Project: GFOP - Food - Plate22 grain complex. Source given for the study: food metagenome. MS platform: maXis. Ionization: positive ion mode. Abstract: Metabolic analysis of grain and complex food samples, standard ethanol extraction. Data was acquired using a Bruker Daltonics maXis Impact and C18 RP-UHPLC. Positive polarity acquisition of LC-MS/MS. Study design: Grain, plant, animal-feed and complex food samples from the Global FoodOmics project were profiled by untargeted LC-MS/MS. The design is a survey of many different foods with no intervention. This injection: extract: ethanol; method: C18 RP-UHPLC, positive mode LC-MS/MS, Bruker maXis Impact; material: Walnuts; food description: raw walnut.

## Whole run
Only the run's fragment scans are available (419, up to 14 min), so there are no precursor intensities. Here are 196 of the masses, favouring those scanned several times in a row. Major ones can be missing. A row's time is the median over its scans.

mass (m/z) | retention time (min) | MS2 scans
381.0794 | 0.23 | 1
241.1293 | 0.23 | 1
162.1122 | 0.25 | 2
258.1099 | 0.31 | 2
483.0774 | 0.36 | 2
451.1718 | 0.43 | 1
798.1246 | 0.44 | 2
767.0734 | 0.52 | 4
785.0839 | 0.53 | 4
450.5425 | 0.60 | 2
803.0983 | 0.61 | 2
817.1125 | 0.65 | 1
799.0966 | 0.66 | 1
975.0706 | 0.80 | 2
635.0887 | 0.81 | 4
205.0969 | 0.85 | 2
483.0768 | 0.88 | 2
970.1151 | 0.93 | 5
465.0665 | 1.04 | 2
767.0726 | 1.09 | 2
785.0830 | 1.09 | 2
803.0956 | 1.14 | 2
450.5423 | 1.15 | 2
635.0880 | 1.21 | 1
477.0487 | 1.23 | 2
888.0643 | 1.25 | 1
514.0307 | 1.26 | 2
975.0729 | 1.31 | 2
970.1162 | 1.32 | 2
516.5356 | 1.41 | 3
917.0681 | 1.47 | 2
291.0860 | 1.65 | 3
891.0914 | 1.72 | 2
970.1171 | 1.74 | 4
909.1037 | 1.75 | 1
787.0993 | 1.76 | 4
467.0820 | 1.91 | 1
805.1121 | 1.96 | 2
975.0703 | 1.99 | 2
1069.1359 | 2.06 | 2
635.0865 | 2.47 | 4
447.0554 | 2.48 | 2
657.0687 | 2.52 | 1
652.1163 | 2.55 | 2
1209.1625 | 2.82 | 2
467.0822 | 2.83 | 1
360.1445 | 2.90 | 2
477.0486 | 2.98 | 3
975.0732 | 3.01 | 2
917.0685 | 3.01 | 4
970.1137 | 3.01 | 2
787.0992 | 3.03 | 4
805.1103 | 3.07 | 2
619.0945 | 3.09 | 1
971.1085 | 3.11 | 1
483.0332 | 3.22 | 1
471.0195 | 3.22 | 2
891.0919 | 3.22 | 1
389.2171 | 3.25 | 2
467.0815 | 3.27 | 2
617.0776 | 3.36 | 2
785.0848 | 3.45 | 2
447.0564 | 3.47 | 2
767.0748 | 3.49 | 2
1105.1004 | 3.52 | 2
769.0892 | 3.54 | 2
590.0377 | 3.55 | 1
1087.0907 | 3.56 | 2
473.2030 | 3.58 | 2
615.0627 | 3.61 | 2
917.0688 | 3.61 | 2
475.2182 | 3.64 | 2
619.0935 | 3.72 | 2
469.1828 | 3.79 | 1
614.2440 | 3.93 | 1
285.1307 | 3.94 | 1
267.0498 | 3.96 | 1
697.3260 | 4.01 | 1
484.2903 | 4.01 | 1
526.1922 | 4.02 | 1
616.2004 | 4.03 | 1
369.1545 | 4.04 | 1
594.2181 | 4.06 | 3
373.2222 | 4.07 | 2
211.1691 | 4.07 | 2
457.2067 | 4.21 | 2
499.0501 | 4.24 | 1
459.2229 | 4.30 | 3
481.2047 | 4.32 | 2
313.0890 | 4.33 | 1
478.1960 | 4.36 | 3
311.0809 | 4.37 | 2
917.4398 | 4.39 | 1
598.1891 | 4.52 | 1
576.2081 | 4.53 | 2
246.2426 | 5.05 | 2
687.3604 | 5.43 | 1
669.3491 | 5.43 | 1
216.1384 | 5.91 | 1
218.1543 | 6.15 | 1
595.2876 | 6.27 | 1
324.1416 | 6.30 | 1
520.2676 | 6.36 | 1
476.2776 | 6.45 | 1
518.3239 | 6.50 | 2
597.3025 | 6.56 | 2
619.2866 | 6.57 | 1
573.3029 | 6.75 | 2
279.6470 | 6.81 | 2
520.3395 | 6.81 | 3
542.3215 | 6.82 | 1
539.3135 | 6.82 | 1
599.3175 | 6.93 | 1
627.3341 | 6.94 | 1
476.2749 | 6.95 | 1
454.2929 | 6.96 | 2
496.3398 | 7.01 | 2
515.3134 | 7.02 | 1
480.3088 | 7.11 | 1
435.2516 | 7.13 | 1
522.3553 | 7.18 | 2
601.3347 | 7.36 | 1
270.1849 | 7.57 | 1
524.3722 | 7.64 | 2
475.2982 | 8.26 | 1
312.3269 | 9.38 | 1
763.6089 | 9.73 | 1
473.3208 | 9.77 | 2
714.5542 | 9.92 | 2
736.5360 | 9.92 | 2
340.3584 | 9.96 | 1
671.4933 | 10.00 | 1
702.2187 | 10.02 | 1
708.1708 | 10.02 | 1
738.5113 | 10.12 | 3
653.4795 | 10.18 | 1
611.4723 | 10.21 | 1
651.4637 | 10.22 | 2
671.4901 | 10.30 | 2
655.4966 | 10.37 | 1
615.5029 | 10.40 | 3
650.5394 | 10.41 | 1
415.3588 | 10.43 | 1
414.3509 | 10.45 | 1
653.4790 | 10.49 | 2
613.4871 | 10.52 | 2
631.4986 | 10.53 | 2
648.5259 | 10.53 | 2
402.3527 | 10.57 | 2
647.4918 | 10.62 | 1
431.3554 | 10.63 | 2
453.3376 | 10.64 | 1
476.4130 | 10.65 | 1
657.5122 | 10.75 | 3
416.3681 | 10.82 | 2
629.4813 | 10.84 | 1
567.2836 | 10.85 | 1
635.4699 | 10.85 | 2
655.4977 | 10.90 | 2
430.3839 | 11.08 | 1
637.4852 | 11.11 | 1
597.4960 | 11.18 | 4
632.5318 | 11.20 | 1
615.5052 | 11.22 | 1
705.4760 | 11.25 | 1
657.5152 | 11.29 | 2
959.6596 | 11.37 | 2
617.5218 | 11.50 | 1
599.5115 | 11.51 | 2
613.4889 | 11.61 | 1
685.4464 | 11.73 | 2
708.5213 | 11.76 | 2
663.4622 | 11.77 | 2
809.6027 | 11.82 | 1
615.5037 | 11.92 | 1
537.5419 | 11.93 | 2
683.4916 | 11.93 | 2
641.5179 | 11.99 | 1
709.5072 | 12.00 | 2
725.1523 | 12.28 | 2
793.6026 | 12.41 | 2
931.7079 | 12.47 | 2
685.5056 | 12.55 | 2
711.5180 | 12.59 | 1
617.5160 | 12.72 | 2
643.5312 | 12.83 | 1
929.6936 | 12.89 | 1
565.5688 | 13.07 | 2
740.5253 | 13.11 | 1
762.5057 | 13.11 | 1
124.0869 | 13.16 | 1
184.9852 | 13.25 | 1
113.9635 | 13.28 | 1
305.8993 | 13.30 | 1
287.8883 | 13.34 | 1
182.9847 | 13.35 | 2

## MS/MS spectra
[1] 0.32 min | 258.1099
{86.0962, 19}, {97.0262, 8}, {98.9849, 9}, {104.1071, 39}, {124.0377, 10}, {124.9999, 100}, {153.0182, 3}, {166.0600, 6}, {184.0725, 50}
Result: [M+H]+ of Glycero-3-phosphocholine (C8H20NO6P); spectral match. C[N+](C)(C)CCOP(=O)([O-])OCC(O)CO. Belongs to Glycerophospholipids.
Peak formulas, by exact mass: m/z 184.0725 C5H15NO4P+ phosphocholine head group; m/z 124.9999 C2H6O4P+; m/z 104.1071 C5H14NO+ choline; m/z 98.9849 H4O4P+; m/z 86.0962 C5H12N+

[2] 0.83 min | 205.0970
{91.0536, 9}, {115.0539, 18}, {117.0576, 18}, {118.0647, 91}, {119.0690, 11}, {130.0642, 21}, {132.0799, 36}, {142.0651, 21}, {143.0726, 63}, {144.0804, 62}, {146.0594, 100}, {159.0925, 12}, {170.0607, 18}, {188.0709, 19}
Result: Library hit: Tryptophan; C11H12N2O2; [M+H]+; NC(Cc1c[nH]c2ccccc12)C(=O)O. Belongs to Organoheterocyclic compounds > Indoles and derivatives.
Peak formulas, by exact mass: m/z 188.0709 C11H10NO2+ (NH3 lost); m/z 170.0607 C11H8NO+ (H2O + NH3 lost); m/z 146.0594 C9H8NO+ (C2H5NO lost); m/z 144.0804 C10H10N+ (CH3NO2 lost); m/z 143.0726 C10H9N+•; m/z 142.0651 C10H8N+ (CH5NO2 lost); m/z 132.0799 C9H10N+ (piece *Cc1c[nH]c2ccccc12); m/z 130.0642 C9H8N+ indolylmethyl (quinolinium); m/z 118.0647 C8H8N+ (piece *c1c[nH]c2ccccc12); m/z 117.0576 C8H7N+•; m/z 115.0539 C9H7+ (C2H6N2O2 lost); m/z 91.0536 C7H7+

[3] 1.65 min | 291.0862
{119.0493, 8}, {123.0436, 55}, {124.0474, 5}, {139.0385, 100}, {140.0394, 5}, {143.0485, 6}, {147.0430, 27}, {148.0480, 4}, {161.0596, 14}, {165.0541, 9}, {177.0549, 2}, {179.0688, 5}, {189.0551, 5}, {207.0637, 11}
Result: Level 2: epicatechin | C15H14O6 | [M+H]+ | c12cc(O)cc(O)c1CC(O)C(c1ccc(O)c(O)c1)O2 Could also be 3`,4,4`,5,7-Pentahydroxyflavan (Oc1cc(O)c2c(c1)OC(c1ccc(O)c(O)c1)CC2O). Belongs to Phenylpropanoids and polyketides / Flavonoids.
Peak formulas, by exact mass: m/z 189.0551 C11H9O3+; m/z 177.0549 C10H9O3+; m/z 165.0541 C9H9O3+; m/z 161.0596 C10H9O2+; m/z 147.0430 C9H7O2+; m/z 143.0485 C10H7O+; m/z 139.0385 C7H7O3+; m/z 123.0436 C7H7O2+; m/z 119.0493 C8H7O+

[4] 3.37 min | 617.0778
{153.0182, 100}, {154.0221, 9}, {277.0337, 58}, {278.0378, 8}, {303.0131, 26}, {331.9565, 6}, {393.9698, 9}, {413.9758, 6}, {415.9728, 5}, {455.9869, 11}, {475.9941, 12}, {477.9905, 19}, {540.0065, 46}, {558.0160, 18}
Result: [M+H-H2O]+ of C27H22O18; probably Corilagin, O=C(OC1OC2COC(=O)c3cc(O)c(O)c(O)c3-c3c(cc(O)c(O)c3O)C(=O)OC(C2O)C1O)c1cc(O)c(O)c(O)c1 or a near isomer. Estimated probability 0.72. Likely class: Tannins.
Peak formulas, by exact mass: m/z 277.0337 C13H9O7+; m/z 153.0182 C7H5O4+
Chance of each structure for C27H22O18 [M+H-H2O]+: Corilagin, O=C(OC1OC2COC(=O)c3cc(O)c(O)c(O)c3-c3c(cc(O)c(O)c3O)C(=O)OC(C2O)C1O)c1cc(O)c(O)c(O)c1: 0.31; other: 0.69

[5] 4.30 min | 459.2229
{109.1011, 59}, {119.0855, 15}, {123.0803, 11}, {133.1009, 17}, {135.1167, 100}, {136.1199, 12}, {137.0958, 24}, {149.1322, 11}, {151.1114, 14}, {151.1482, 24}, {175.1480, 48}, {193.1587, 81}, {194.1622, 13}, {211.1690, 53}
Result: [M+H]+ of C22H34O10; a weak lead is CC1=CC(=O)CC(C)(C)C1CCC(C)OC1OC(COC(=O)CC(=O)O)C(O)C(O)C1O or something close to it. Estimated probability 0.68. Likely class: Fatty Acyls.
Peak formulas, by exact mass: m/z 211.1690 C13H23O2+; m/z 193.1587 C13H21O+; m/z 175.1480 C13H19+; m/z 151.1482 C11H19+; m/z 151.1114 C10H15O+; m/z 149.1322 C11H17+; m/z 137.0958 C9H13O+; m/z 135.1167 C10H15+; m/z 133.1009 C10H13+; m/z 123.0803 C8H11O+; m/z 119.0855 C9H11+; m/z 109.1011 C8H13+

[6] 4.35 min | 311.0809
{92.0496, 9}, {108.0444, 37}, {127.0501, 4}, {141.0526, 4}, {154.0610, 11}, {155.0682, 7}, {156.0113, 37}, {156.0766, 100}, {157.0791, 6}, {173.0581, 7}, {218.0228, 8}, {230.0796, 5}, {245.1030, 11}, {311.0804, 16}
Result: Likely Sulfadimethoxine, COc1cc(NS(=O)(=O)c2ccc(N)cc2)nc(OC)n1 (C12H14N4O4S, [M+H]+). Estimated probability 0.79. Likely class: Benzene and substituted derivatives.
Peak formulas, by exact mass: m/z 311.0804 C12H15N4O4S+ (precursor); m/z 245.1030 C12H13N4O2+ (H2O2S lost); m/z 218.0228 C6H8N3O4S+ (piece *S(=O)(=O)Nc1cc(OC)nc(OC)n1); m/z 156.0766 C6H10N3O2+ (piece *Nc1cc(OC)nc(OC)n1); m/z 156.0113 C6H6NO2S+ (piece *S(=O)(=O)c1ccc(N)cc1); m/z 154.0610 C6H8N3O2+ (piece *Nc1cc(OC)nc(OC)n1); m/z 108.0444 C6H6NO+; m/z 92.0496 C6H6N+ (piece *c1ccc(N)cc1)
Chance of each structure for C12H14N4O4S [M+H]+: Sulfadimethoxine, COc1cc(NS(=O)(=O)c2ccc(N)cc2)nc(OC)n1: 0.79; sulphamoprine, COc1cc(OC)nc(NS(=O)(=O)c2ccc(N)cc2)n1: 0.09; Sulfadoxine, COc1ncnc(NS(=O)(=O)c2ccc(N)cc2)c1OC: 0.05; other: 0.07

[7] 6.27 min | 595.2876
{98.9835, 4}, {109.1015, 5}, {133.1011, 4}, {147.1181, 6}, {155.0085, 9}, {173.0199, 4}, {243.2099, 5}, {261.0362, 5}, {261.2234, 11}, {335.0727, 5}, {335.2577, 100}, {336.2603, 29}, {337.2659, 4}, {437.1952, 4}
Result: Likely the lipid LPI 18:3 (C27H47O12P, [M+H]+). Estimated probability 0.78.
Peak formulas, by exact mass: m/z 335.2577 C21H35O3+; m/z 335.0727 C9H20O11P+; m/z 261.0362 C6H14O9P+; m/z 243.2099 C18H27+; m/z 173.0199 C3H10O6P+; m/z 109.1015 C8H13+

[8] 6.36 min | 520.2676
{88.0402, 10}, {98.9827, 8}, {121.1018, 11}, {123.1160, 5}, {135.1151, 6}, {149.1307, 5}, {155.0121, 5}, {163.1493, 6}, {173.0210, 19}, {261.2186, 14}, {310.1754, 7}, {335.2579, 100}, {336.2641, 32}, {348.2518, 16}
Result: Likely the lipid LPS 18:3 (C24H42NO9P, [M+H]+). Estimated probability 0.75.
Peak formulas, by exact mass: m/z 348.2518 C21H34NO3+; m/z 335.2579 C21H35O3+; m/z 173.0210 C3H10O6P+; m/z 123.1160 C9H15+; m/z 121.1018 C9H13+

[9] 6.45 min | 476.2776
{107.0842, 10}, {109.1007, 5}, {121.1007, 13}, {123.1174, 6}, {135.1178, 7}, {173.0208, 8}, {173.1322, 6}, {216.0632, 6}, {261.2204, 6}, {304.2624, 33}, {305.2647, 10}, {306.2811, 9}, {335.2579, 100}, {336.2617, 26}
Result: lysophosphatidylethanolamine; LPE 18:3; C23H42NO7P; [M+H]+. The chain is known only by its carbons and double bonds.
Peak formulas, by exact mass: m/z 335.2579 C21H35O3+; m/z 304.2624 C20H34NO+; m/z 261.2204 C18H29O+; m/z 216.0632 C5H15NO6P+; m/z 173.1322 C13H17+; m/z 173.0208 C3H10O6P+; m/z 123.1174 C9H15+; m/z 121.1007 C9H13+; m/z 109.1007 C8H13+

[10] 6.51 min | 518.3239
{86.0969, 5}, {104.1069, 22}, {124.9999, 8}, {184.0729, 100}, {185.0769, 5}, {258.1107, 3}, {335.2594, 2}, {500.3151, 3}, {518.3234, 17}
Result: LPC 18:3, C26H48NO7P, [M+H]+; lysophosphatidylcholine by its class-specific fragments.
Peak formulas, by exact mass: m/z 518.3234 C26H49NO7P+ (precursor); m/z 184.0729 C5H15NO4P+; m/z 124.9999 C2H6O4P+; m/z 104.1069 C5H14NO+; m/z 86.0969 C5H12N+

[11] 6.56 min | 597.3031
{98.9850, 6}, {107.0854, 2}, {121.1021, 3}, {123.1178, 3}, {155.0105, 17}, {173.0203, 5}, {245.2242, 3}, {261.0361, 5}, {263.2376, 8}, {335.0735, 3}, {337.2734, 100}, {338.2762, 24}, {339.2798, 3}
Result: A weak lead: LPI 18:2, C27H49O12P, [M+H]+. Estimated probability 0.67.
Peak formulas, by exact mass: m/z 337.2734 C21H37O3+; m/z 263.2376 C18H31O+; m/z 261.0361 C6H14O9P+; m/z 173.0203 C3H10O6P+; m/z 155.0105 C3H8O5P+; m/z 98.9850 H4O4P+

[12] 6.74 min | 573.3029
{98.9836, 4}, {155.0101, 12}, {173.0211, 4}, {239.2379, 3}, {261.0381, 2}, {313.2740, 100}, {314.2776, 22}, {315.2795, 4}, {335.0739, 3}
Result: Likely the lipid LPI 16:0 (C25H49O12P, [M+H]+). Estimated probability 0.90.
Peak formulas, by exact mass: m/z 313.2740 C19H37O3+; m/z 155.0101 C3H8O5P+

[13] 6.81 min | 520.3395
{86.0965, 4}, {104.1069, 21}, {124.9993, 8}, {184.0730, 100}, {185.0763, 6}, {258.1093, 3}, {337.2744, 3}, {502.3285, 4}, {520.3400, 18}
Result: lysophosphatidylcholine; LPC 18:2; C26H50NO7P; [M+H]+. Double-bond position and branching are not determined.
Peak formulas, by exact mass: m/z 520.3400 C26H51NO7P+ (precursor); m/z 502.3285 C26H49NO6P+ (H2O lost); m/z 184.0730 C5H15NO4P+; m/z 124.9993 C2H6O4P+; m/z 104.1069 C5H14NO+

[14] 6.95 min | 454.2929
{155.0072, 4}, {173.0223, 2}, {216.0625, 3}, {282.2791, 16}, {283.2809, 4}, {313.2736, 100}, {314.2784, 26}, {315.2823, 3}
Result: Fragments are those of a lysophosphatidylethanolamine. Mass fits LPE 16:0, C21H44NO7P, as [M+H]+.
Peak formulas, by exact mass: m/z 313.2736 C19H37O3+; m/z 282.2791 C18H36NO+

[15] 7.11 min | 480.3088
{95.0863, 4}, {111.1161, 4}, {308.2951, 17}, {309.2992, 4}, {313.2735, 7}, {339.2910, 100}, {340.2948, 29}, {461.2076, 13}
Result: Lipid: LPE 18:1 (C23H46NO7P, [M+H]+).
Peak formulas, by exact mass: m/z 313.2735 C19H37O3+; m/z 308.2951 C20H38NO+

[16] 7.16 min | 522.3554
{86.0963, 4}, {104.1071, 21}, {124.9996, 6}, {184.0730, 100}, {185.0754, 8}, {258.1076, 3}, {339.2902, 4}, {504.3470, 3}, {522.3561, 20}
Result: Fragments are those of a lysophosphatidylcholine. Mass fits LPC 18:1, C26H52NO7P, as [M+H]+.
Peak formulas, by exact mass: m/z 522.3561 C26H53NO7P+ (precursor); m/z 184.0730 C5H15NO4P+; m/z 124.9996 C2H6O4P+; m/z 104.1071 C5H14NO+; m/z 86.0963 C5H12N+

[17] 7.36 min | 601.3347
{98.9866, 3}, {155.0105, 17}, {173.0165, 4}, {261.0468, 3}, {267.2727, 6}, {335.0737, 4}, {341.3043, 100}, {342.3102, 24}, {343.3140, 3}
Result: Likely the lipid LPI 18:0 (C27H53O12P, [M+H]+). Estimated probability 0.78.
Peak formulas, by exact mass: m/z 341.3043 C21H41O3+; m/z 335.0737 C9H20O11P+; m/z 155.0105 C3H8O5P+

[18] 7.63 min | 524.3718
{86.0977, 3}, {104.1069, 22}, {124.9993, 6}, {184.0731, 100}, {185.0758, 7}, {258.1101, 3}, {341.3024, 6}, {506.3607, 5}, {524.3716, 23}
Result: [M+H]+ of LPC 18:0, C26H54NO7P (rule-based lipid annotation).
Peak formulas, by exact mass: m/z 524.3716 C26H55NO7P+ (precursor); m/z 506.3607 C26H53NO6P+ (H2O lost); m/z 184.0731 C5H15NO4P+; m/z 124.9993 C2H6O4P+; m/z 104.1069 C5H14NO+

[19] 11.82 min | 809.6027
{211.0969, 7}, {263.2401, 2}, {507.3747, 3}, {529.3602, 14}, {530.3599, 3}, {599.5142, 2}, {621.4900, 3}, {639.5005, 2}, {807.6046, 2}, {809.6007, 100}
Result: A weak lead: PS 36:0, C42H82NO10P, [M+NH4]+. Estimated probability 0.55.
Peak formulas, by exact mass: m/z 809.6007 C42H86N2O10P+ (precursor); m/z 599.5142 C36H72O4P+; m/z 529.3602 C24H54N2O8P+; m/z 211.0969 C11H15O4+

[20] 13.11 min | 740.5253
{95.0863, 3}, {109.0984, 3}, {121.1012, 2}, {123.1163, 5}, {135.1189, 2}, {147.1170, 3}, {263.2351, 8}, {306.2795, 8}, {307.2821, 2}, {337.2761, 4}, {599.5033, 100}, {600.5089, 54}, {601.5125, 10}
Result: Fragments are those of a phosphatidylethanolamine. Mass fits PE 36:4, C41H74NO8P, as [M+H]+.
Peak formulas, by exact mass: m/z 600.5089 C35H71NO4P+; m/z 599.5033 C39H67O4+; m/z 306.2795 C20H36NO+; m/z 123.1163 C9H15+

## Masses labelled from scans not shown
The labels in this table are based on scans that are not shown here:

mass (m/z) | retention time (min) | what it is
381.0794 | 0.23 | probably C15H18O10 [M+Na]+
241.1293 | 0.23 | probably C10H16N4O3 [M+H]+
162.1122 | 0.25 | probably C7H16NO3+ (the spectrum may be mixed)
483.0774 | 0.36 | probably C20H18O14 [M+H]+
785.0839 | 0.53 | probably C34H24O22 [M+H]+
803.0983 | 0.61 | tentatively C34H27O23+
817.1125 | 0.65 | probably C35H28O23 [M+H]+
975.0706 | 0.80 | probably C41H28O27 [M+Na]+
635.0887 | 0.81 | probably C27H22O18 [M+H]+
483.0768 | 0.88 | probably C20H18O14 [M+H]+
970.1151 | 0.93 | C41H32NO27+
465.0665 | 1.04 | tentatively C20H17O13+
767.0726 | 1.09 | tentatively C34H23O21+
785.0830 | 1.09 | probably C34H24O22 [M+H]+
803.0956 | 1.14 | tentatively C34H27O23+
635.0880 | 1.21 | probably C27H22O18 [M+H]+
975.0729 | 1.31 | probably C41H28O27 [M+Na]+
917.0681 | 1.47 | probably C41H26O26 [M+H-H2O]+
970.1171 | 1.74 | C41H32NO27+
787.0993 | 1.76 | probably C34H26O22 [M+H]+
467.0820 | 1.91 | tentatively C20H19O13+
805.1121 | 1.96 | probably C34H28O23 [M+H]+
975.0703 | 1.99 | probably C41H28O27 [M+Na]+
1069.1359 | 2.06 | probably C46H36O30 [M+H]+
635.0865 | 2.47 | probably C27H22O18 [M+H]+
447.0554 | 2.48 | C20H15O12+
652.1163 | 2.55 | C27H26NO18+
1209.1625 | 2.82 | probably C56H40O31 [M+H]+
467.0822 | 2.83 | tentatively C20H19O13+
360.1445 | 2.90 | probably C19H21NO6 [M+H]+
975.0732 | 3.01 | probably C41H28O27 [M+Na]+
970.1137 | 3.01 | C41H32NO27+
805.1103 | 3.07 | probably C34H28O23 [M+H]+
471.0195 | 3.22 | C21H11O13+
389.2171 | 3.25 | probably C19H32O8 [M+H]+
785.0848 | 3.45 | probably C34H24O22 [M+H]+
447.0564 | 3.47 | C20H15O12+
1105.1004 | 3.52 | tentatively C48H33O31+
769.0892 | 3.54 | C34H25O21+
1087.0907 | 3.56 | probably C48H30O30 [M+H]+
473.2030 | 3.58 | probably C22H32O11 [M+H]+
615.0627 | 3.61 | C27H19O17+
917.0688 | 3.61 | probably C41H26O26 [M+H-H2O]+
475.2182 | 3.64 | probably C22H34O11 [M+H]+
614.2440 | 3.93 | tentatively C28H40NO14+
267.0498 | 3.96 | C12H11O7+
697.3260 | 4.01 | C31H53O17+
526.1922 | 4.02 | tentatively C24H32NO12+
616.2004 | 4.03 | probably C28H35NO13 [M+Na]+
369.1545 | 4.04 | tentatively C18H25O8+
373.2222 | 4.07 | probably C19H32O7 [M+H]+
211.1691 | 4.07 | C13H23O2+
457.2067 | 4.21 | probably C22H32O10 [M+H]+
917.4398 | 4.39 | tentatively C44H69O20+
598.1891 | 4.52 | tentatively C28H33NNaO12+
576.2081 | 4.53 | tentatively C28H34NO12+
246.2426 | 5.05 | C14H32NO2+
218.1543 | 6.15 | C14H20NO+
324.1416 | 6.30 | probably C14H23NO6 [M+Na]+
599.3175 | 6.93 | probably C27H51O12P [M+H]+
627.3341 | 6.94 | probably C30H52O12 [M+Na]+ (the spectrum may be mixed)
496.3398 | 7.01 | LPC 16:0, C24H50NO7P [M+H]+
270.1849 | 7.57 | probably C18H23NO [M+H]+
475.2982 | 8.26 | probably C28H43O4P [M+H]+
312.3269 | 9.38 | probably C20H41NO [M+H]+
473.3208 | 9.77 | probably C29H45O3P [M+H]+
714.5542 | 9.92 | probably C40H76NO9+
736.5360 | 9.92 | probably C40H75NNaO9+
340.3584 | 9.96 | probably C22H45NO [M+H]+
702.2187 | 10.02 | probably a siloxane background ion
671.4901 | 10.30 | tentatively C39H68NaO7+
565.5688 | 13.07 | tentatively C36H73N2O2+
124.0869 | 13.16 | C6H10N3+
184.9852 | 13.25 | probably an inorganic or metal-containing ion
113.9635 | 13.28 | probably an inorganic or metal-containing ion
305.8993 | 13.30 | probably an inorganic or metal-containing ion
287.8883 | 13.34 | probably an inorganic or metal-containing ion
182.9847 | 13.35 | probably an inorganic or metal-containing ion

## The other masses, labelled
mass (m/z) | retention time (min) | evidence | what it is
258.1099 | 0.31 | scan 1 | putatively Glycero-3-phosphocholine, C8H20NO6P [M+H]+
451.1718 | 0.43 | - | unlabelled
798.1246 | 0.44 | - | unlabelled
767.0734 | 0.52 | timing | probably [M+H-H2O]+ of the molecule that gives 785.0839 (C34H24O22)
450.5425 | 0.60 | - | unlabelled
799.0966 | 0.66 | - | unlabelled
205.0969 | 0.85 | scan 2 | putatively Tryptophan, C11H12N2O2 [M+H]+
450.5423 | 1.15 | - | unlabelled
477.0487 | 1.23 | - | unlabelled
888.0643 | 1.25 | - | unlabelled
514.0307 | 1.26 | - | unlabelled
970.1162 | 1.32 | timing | probably [M+NH4]+ of the molecule that gives 975.0729 (C41H28O27)
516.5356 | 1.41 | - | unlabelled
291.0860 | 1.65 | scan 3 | putatively epicatechin or an isomer, C15H14O6 [M+H]+
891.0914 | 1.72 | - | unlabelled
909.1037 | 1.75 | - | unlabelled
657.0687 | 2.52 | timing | probably [M+Na]+ of the molecule that gives 635.0865 (C27H22O18)
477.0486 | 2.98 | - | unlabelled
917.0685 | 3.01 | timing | probably [M+H-2H2O]+ of the molecule that gives 975.0732 (C41H28O27)
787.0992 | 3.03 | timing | probably [M+H-H2O]+ of the molecule that gives 805.1103 (C34H28O23)
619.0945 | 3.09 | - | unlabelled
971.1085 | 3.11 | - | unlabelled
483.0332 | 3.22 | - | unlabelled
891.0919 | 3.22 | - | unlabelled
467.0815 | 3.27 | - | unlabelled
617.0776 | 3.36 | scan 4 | likely Corilagin or an isomer, C27H22O18 [M+H-H2O]+
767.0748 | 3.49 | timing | probably [M+H-H2O]+ of the molecule that gives 785.0848 (C34H24O22)
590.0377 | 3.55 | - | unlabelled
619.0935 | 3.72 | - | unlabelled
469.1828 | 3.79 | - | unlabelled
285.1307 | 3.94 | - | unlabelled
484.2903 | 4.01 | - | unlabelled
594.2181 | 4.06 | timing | probably [M+H]+ of the molecule that gives 616.2004 (C28H35NO13)
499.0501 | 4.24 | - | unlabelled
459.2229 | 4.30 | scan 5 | tentatively CC1=CC(=O)CC(C)(C)C1CCC(C)OC1OC(COC(=O)CC(=O)O)C(O)C(O)C1O or an isomer, C22H34O10 [M+H]+
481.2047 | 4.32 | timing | probably [M+Na]+ of the molecule that gives 459.2229 (C22H34O10)
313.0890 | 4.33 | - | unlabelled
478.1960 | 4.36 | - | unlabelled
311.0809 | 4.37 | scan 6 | likely Sulfadimethoxine, C12H14N4O4S [M+H]+, often an added standard
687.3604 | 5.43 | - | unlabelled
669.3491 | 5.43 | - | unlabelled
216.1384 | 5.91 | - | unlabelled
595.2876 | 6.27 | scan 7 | likely LPI 18:3, C27H47O12P [M+H]+
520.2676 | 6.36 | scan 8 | likely LPS 18:3, C24H42NO9P [M+H]+
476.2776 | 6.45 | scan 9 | LPE 18:3, C23H42NO7P [M+H]+
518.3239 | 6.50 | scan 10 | LPC 18:3, C26H48NO7P [M+H]+
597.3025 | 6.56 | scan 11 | tentatively LPI 18:2, C27H49O12P [M+H]+
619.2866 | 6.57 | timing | probably [M+Na]+ of the molecule that gives 597.3025 (tentatively LPI 18:2)
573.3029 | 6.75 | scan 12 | likely LPI 16:0, C25H49O12P [M+H]+
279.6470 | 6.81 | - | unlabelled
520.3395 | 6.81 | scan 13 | LPC 18:2, C26H50NO7P [M+H]+
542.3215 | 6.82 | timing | probably [M+Na]+ of the molecule that gives 520.3395 (LPC 18:2)
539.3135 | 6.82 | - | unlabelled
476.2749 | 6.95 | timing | probably [M+Na]+ of the molecule that gives 454.2929 (LPE 16:0)
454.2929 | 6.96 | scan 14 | LPE 16:0, C21H44NO7P [M+H]+
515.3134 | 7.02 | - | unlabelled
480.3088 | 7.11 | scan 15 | LPE 18:1, C23H46NO7P [M+H]+
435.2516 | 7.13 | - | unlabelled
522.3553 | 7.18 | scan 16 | LPC 18:1, C26H52NO7P [M+H]+
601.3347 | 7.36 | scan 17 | likely LPI 18:0, C27H53O12P [M+H]+
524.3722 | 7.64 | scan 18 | LPC 18:0, C26H54NO7P [M+H]+
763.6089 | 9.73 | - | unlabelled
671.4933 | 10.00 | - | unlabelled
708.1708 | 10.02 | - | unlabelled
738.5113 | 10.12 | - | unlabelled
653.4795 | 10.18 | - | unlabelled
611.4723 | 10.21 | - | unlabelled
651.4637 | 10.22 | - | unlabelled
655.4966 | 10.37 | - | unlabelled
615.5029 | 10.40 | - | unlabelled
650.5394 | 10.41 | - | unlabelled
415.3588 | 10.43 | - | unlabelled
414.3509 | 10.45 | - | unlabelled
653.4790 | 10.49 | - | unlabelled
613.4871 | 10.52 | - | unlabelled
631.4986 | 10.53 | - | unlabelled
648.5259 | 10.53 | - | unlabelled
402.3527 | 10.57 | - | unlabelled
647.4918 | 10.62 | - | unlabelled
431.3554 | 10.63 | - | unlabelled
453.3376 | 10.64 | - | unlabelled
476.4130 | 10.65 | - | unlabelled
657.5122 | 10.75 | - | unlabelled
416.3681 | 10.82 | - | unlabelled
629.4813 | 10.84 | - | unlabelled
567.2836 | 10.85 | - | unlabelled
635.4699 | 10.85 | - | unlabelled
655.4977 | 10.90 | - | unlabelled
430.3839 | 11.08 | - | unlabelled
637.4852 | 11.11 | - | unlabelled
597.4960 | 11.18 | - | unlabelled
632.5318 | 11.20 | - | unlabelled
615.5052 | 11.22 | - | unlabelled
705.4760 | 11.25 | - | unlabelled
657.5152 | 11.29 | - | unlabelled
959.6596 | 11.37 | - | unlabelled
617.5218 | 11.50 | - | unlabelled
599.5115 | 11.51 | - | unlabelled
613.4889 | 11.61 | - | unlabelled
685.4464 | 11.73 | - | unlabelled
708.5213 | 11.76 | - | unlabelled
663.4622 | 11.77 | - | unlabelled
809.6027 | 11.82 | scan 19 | tentatively PS 36:0, C42H82NO10P [M+NH4]+
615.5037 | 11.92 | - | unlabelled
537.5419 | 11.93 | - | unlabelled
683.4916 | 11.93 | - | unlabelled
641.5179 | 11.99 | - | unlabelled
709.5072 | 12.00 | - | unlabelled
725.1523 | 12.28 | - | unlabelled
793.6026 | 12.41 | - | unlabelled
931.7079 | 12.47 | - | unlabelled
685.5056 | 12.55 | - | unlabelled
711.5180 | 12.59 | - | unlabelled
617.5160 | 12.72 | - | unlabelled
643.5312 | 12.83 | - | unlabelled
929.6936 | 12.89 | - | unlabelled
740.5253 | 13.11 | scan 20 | PE 36:4, C41H74NO8P [M+H]+
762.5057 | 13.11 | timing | probably [M+Na]+ of the molecule that gives 740.5253 (PE 36:4)

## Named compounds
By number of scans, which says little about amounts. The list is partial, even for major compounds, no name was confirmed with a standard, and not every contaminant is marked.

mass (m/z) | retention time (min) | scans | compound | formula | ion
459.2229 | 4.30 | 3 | tentatively CC1=CC(=O)CC(C)(C)C1CCC(C)OC1OC(COC(=O)CC(=O)O)C(O)C(O)C1O or an isomer | C22H34O10 | [M+H]+
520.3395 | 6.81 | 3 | LPC 18:2 | C26H50NO7P | [M+H]+
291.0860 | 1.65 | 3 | putatively epicatechin or an isomer | C15H14O6 | [M+H]+
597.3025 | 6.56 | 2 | tentatively LPI 18:2 | C27H49O12P | [M+H]+
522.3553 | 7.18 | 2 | LPC 18:1 | C26H52NO7P | [M+H]+
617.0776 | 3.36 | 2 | likely Corilagin or an isomer | C27H22O18 | [M+H-H2O]+
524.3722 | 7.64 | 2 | LPC 18:0 | C26H54NO7P | [M+H]+
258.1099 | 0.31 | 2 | putatively Glycero-3-phosphocholine | C8H20NO6P | [M+H]+
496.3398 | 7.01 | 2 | LPC 16:0 | C24H50NO7P | [M+H]+
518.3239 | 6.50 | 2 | LPC 18:3 | C26H48NO7P | [M+H]+
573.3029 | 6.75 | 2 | likely LPI 16:0 | C25H49O12P | [M+H]+
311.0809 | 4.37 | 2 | likely Sulfadimethoxine, often an added standard | C12H14N4O4S | [M+H]+
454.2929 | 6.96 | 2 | LPE 16:0 | C21H44NO7P | [M+H]+
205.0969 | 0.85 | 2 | putatively Tryptophan | C11H12N2O2 | [M+H]+
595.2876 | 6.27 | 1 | likely LPI 18:3 | C27H47O12P | [M+H]+
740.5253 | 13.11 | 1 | PE 36:4 | C41H74NO8P | [M+H]+
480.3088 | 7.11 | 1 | LPE 18:1 | C23H46NO7P | [M+H]+
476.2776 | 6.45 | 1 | LPE 18:3 | C23H42NO7P | [M+H]+
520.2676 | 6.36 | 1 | likely LPS 18:3 | C24H42NO9P | [M+H]+
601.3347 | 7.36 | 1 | likely LPI 18:0 | C27H53O12P | [M+H]+
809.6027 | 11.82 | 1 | tentatively PS 36:0 | C42H82NO10P | [M+NH4]+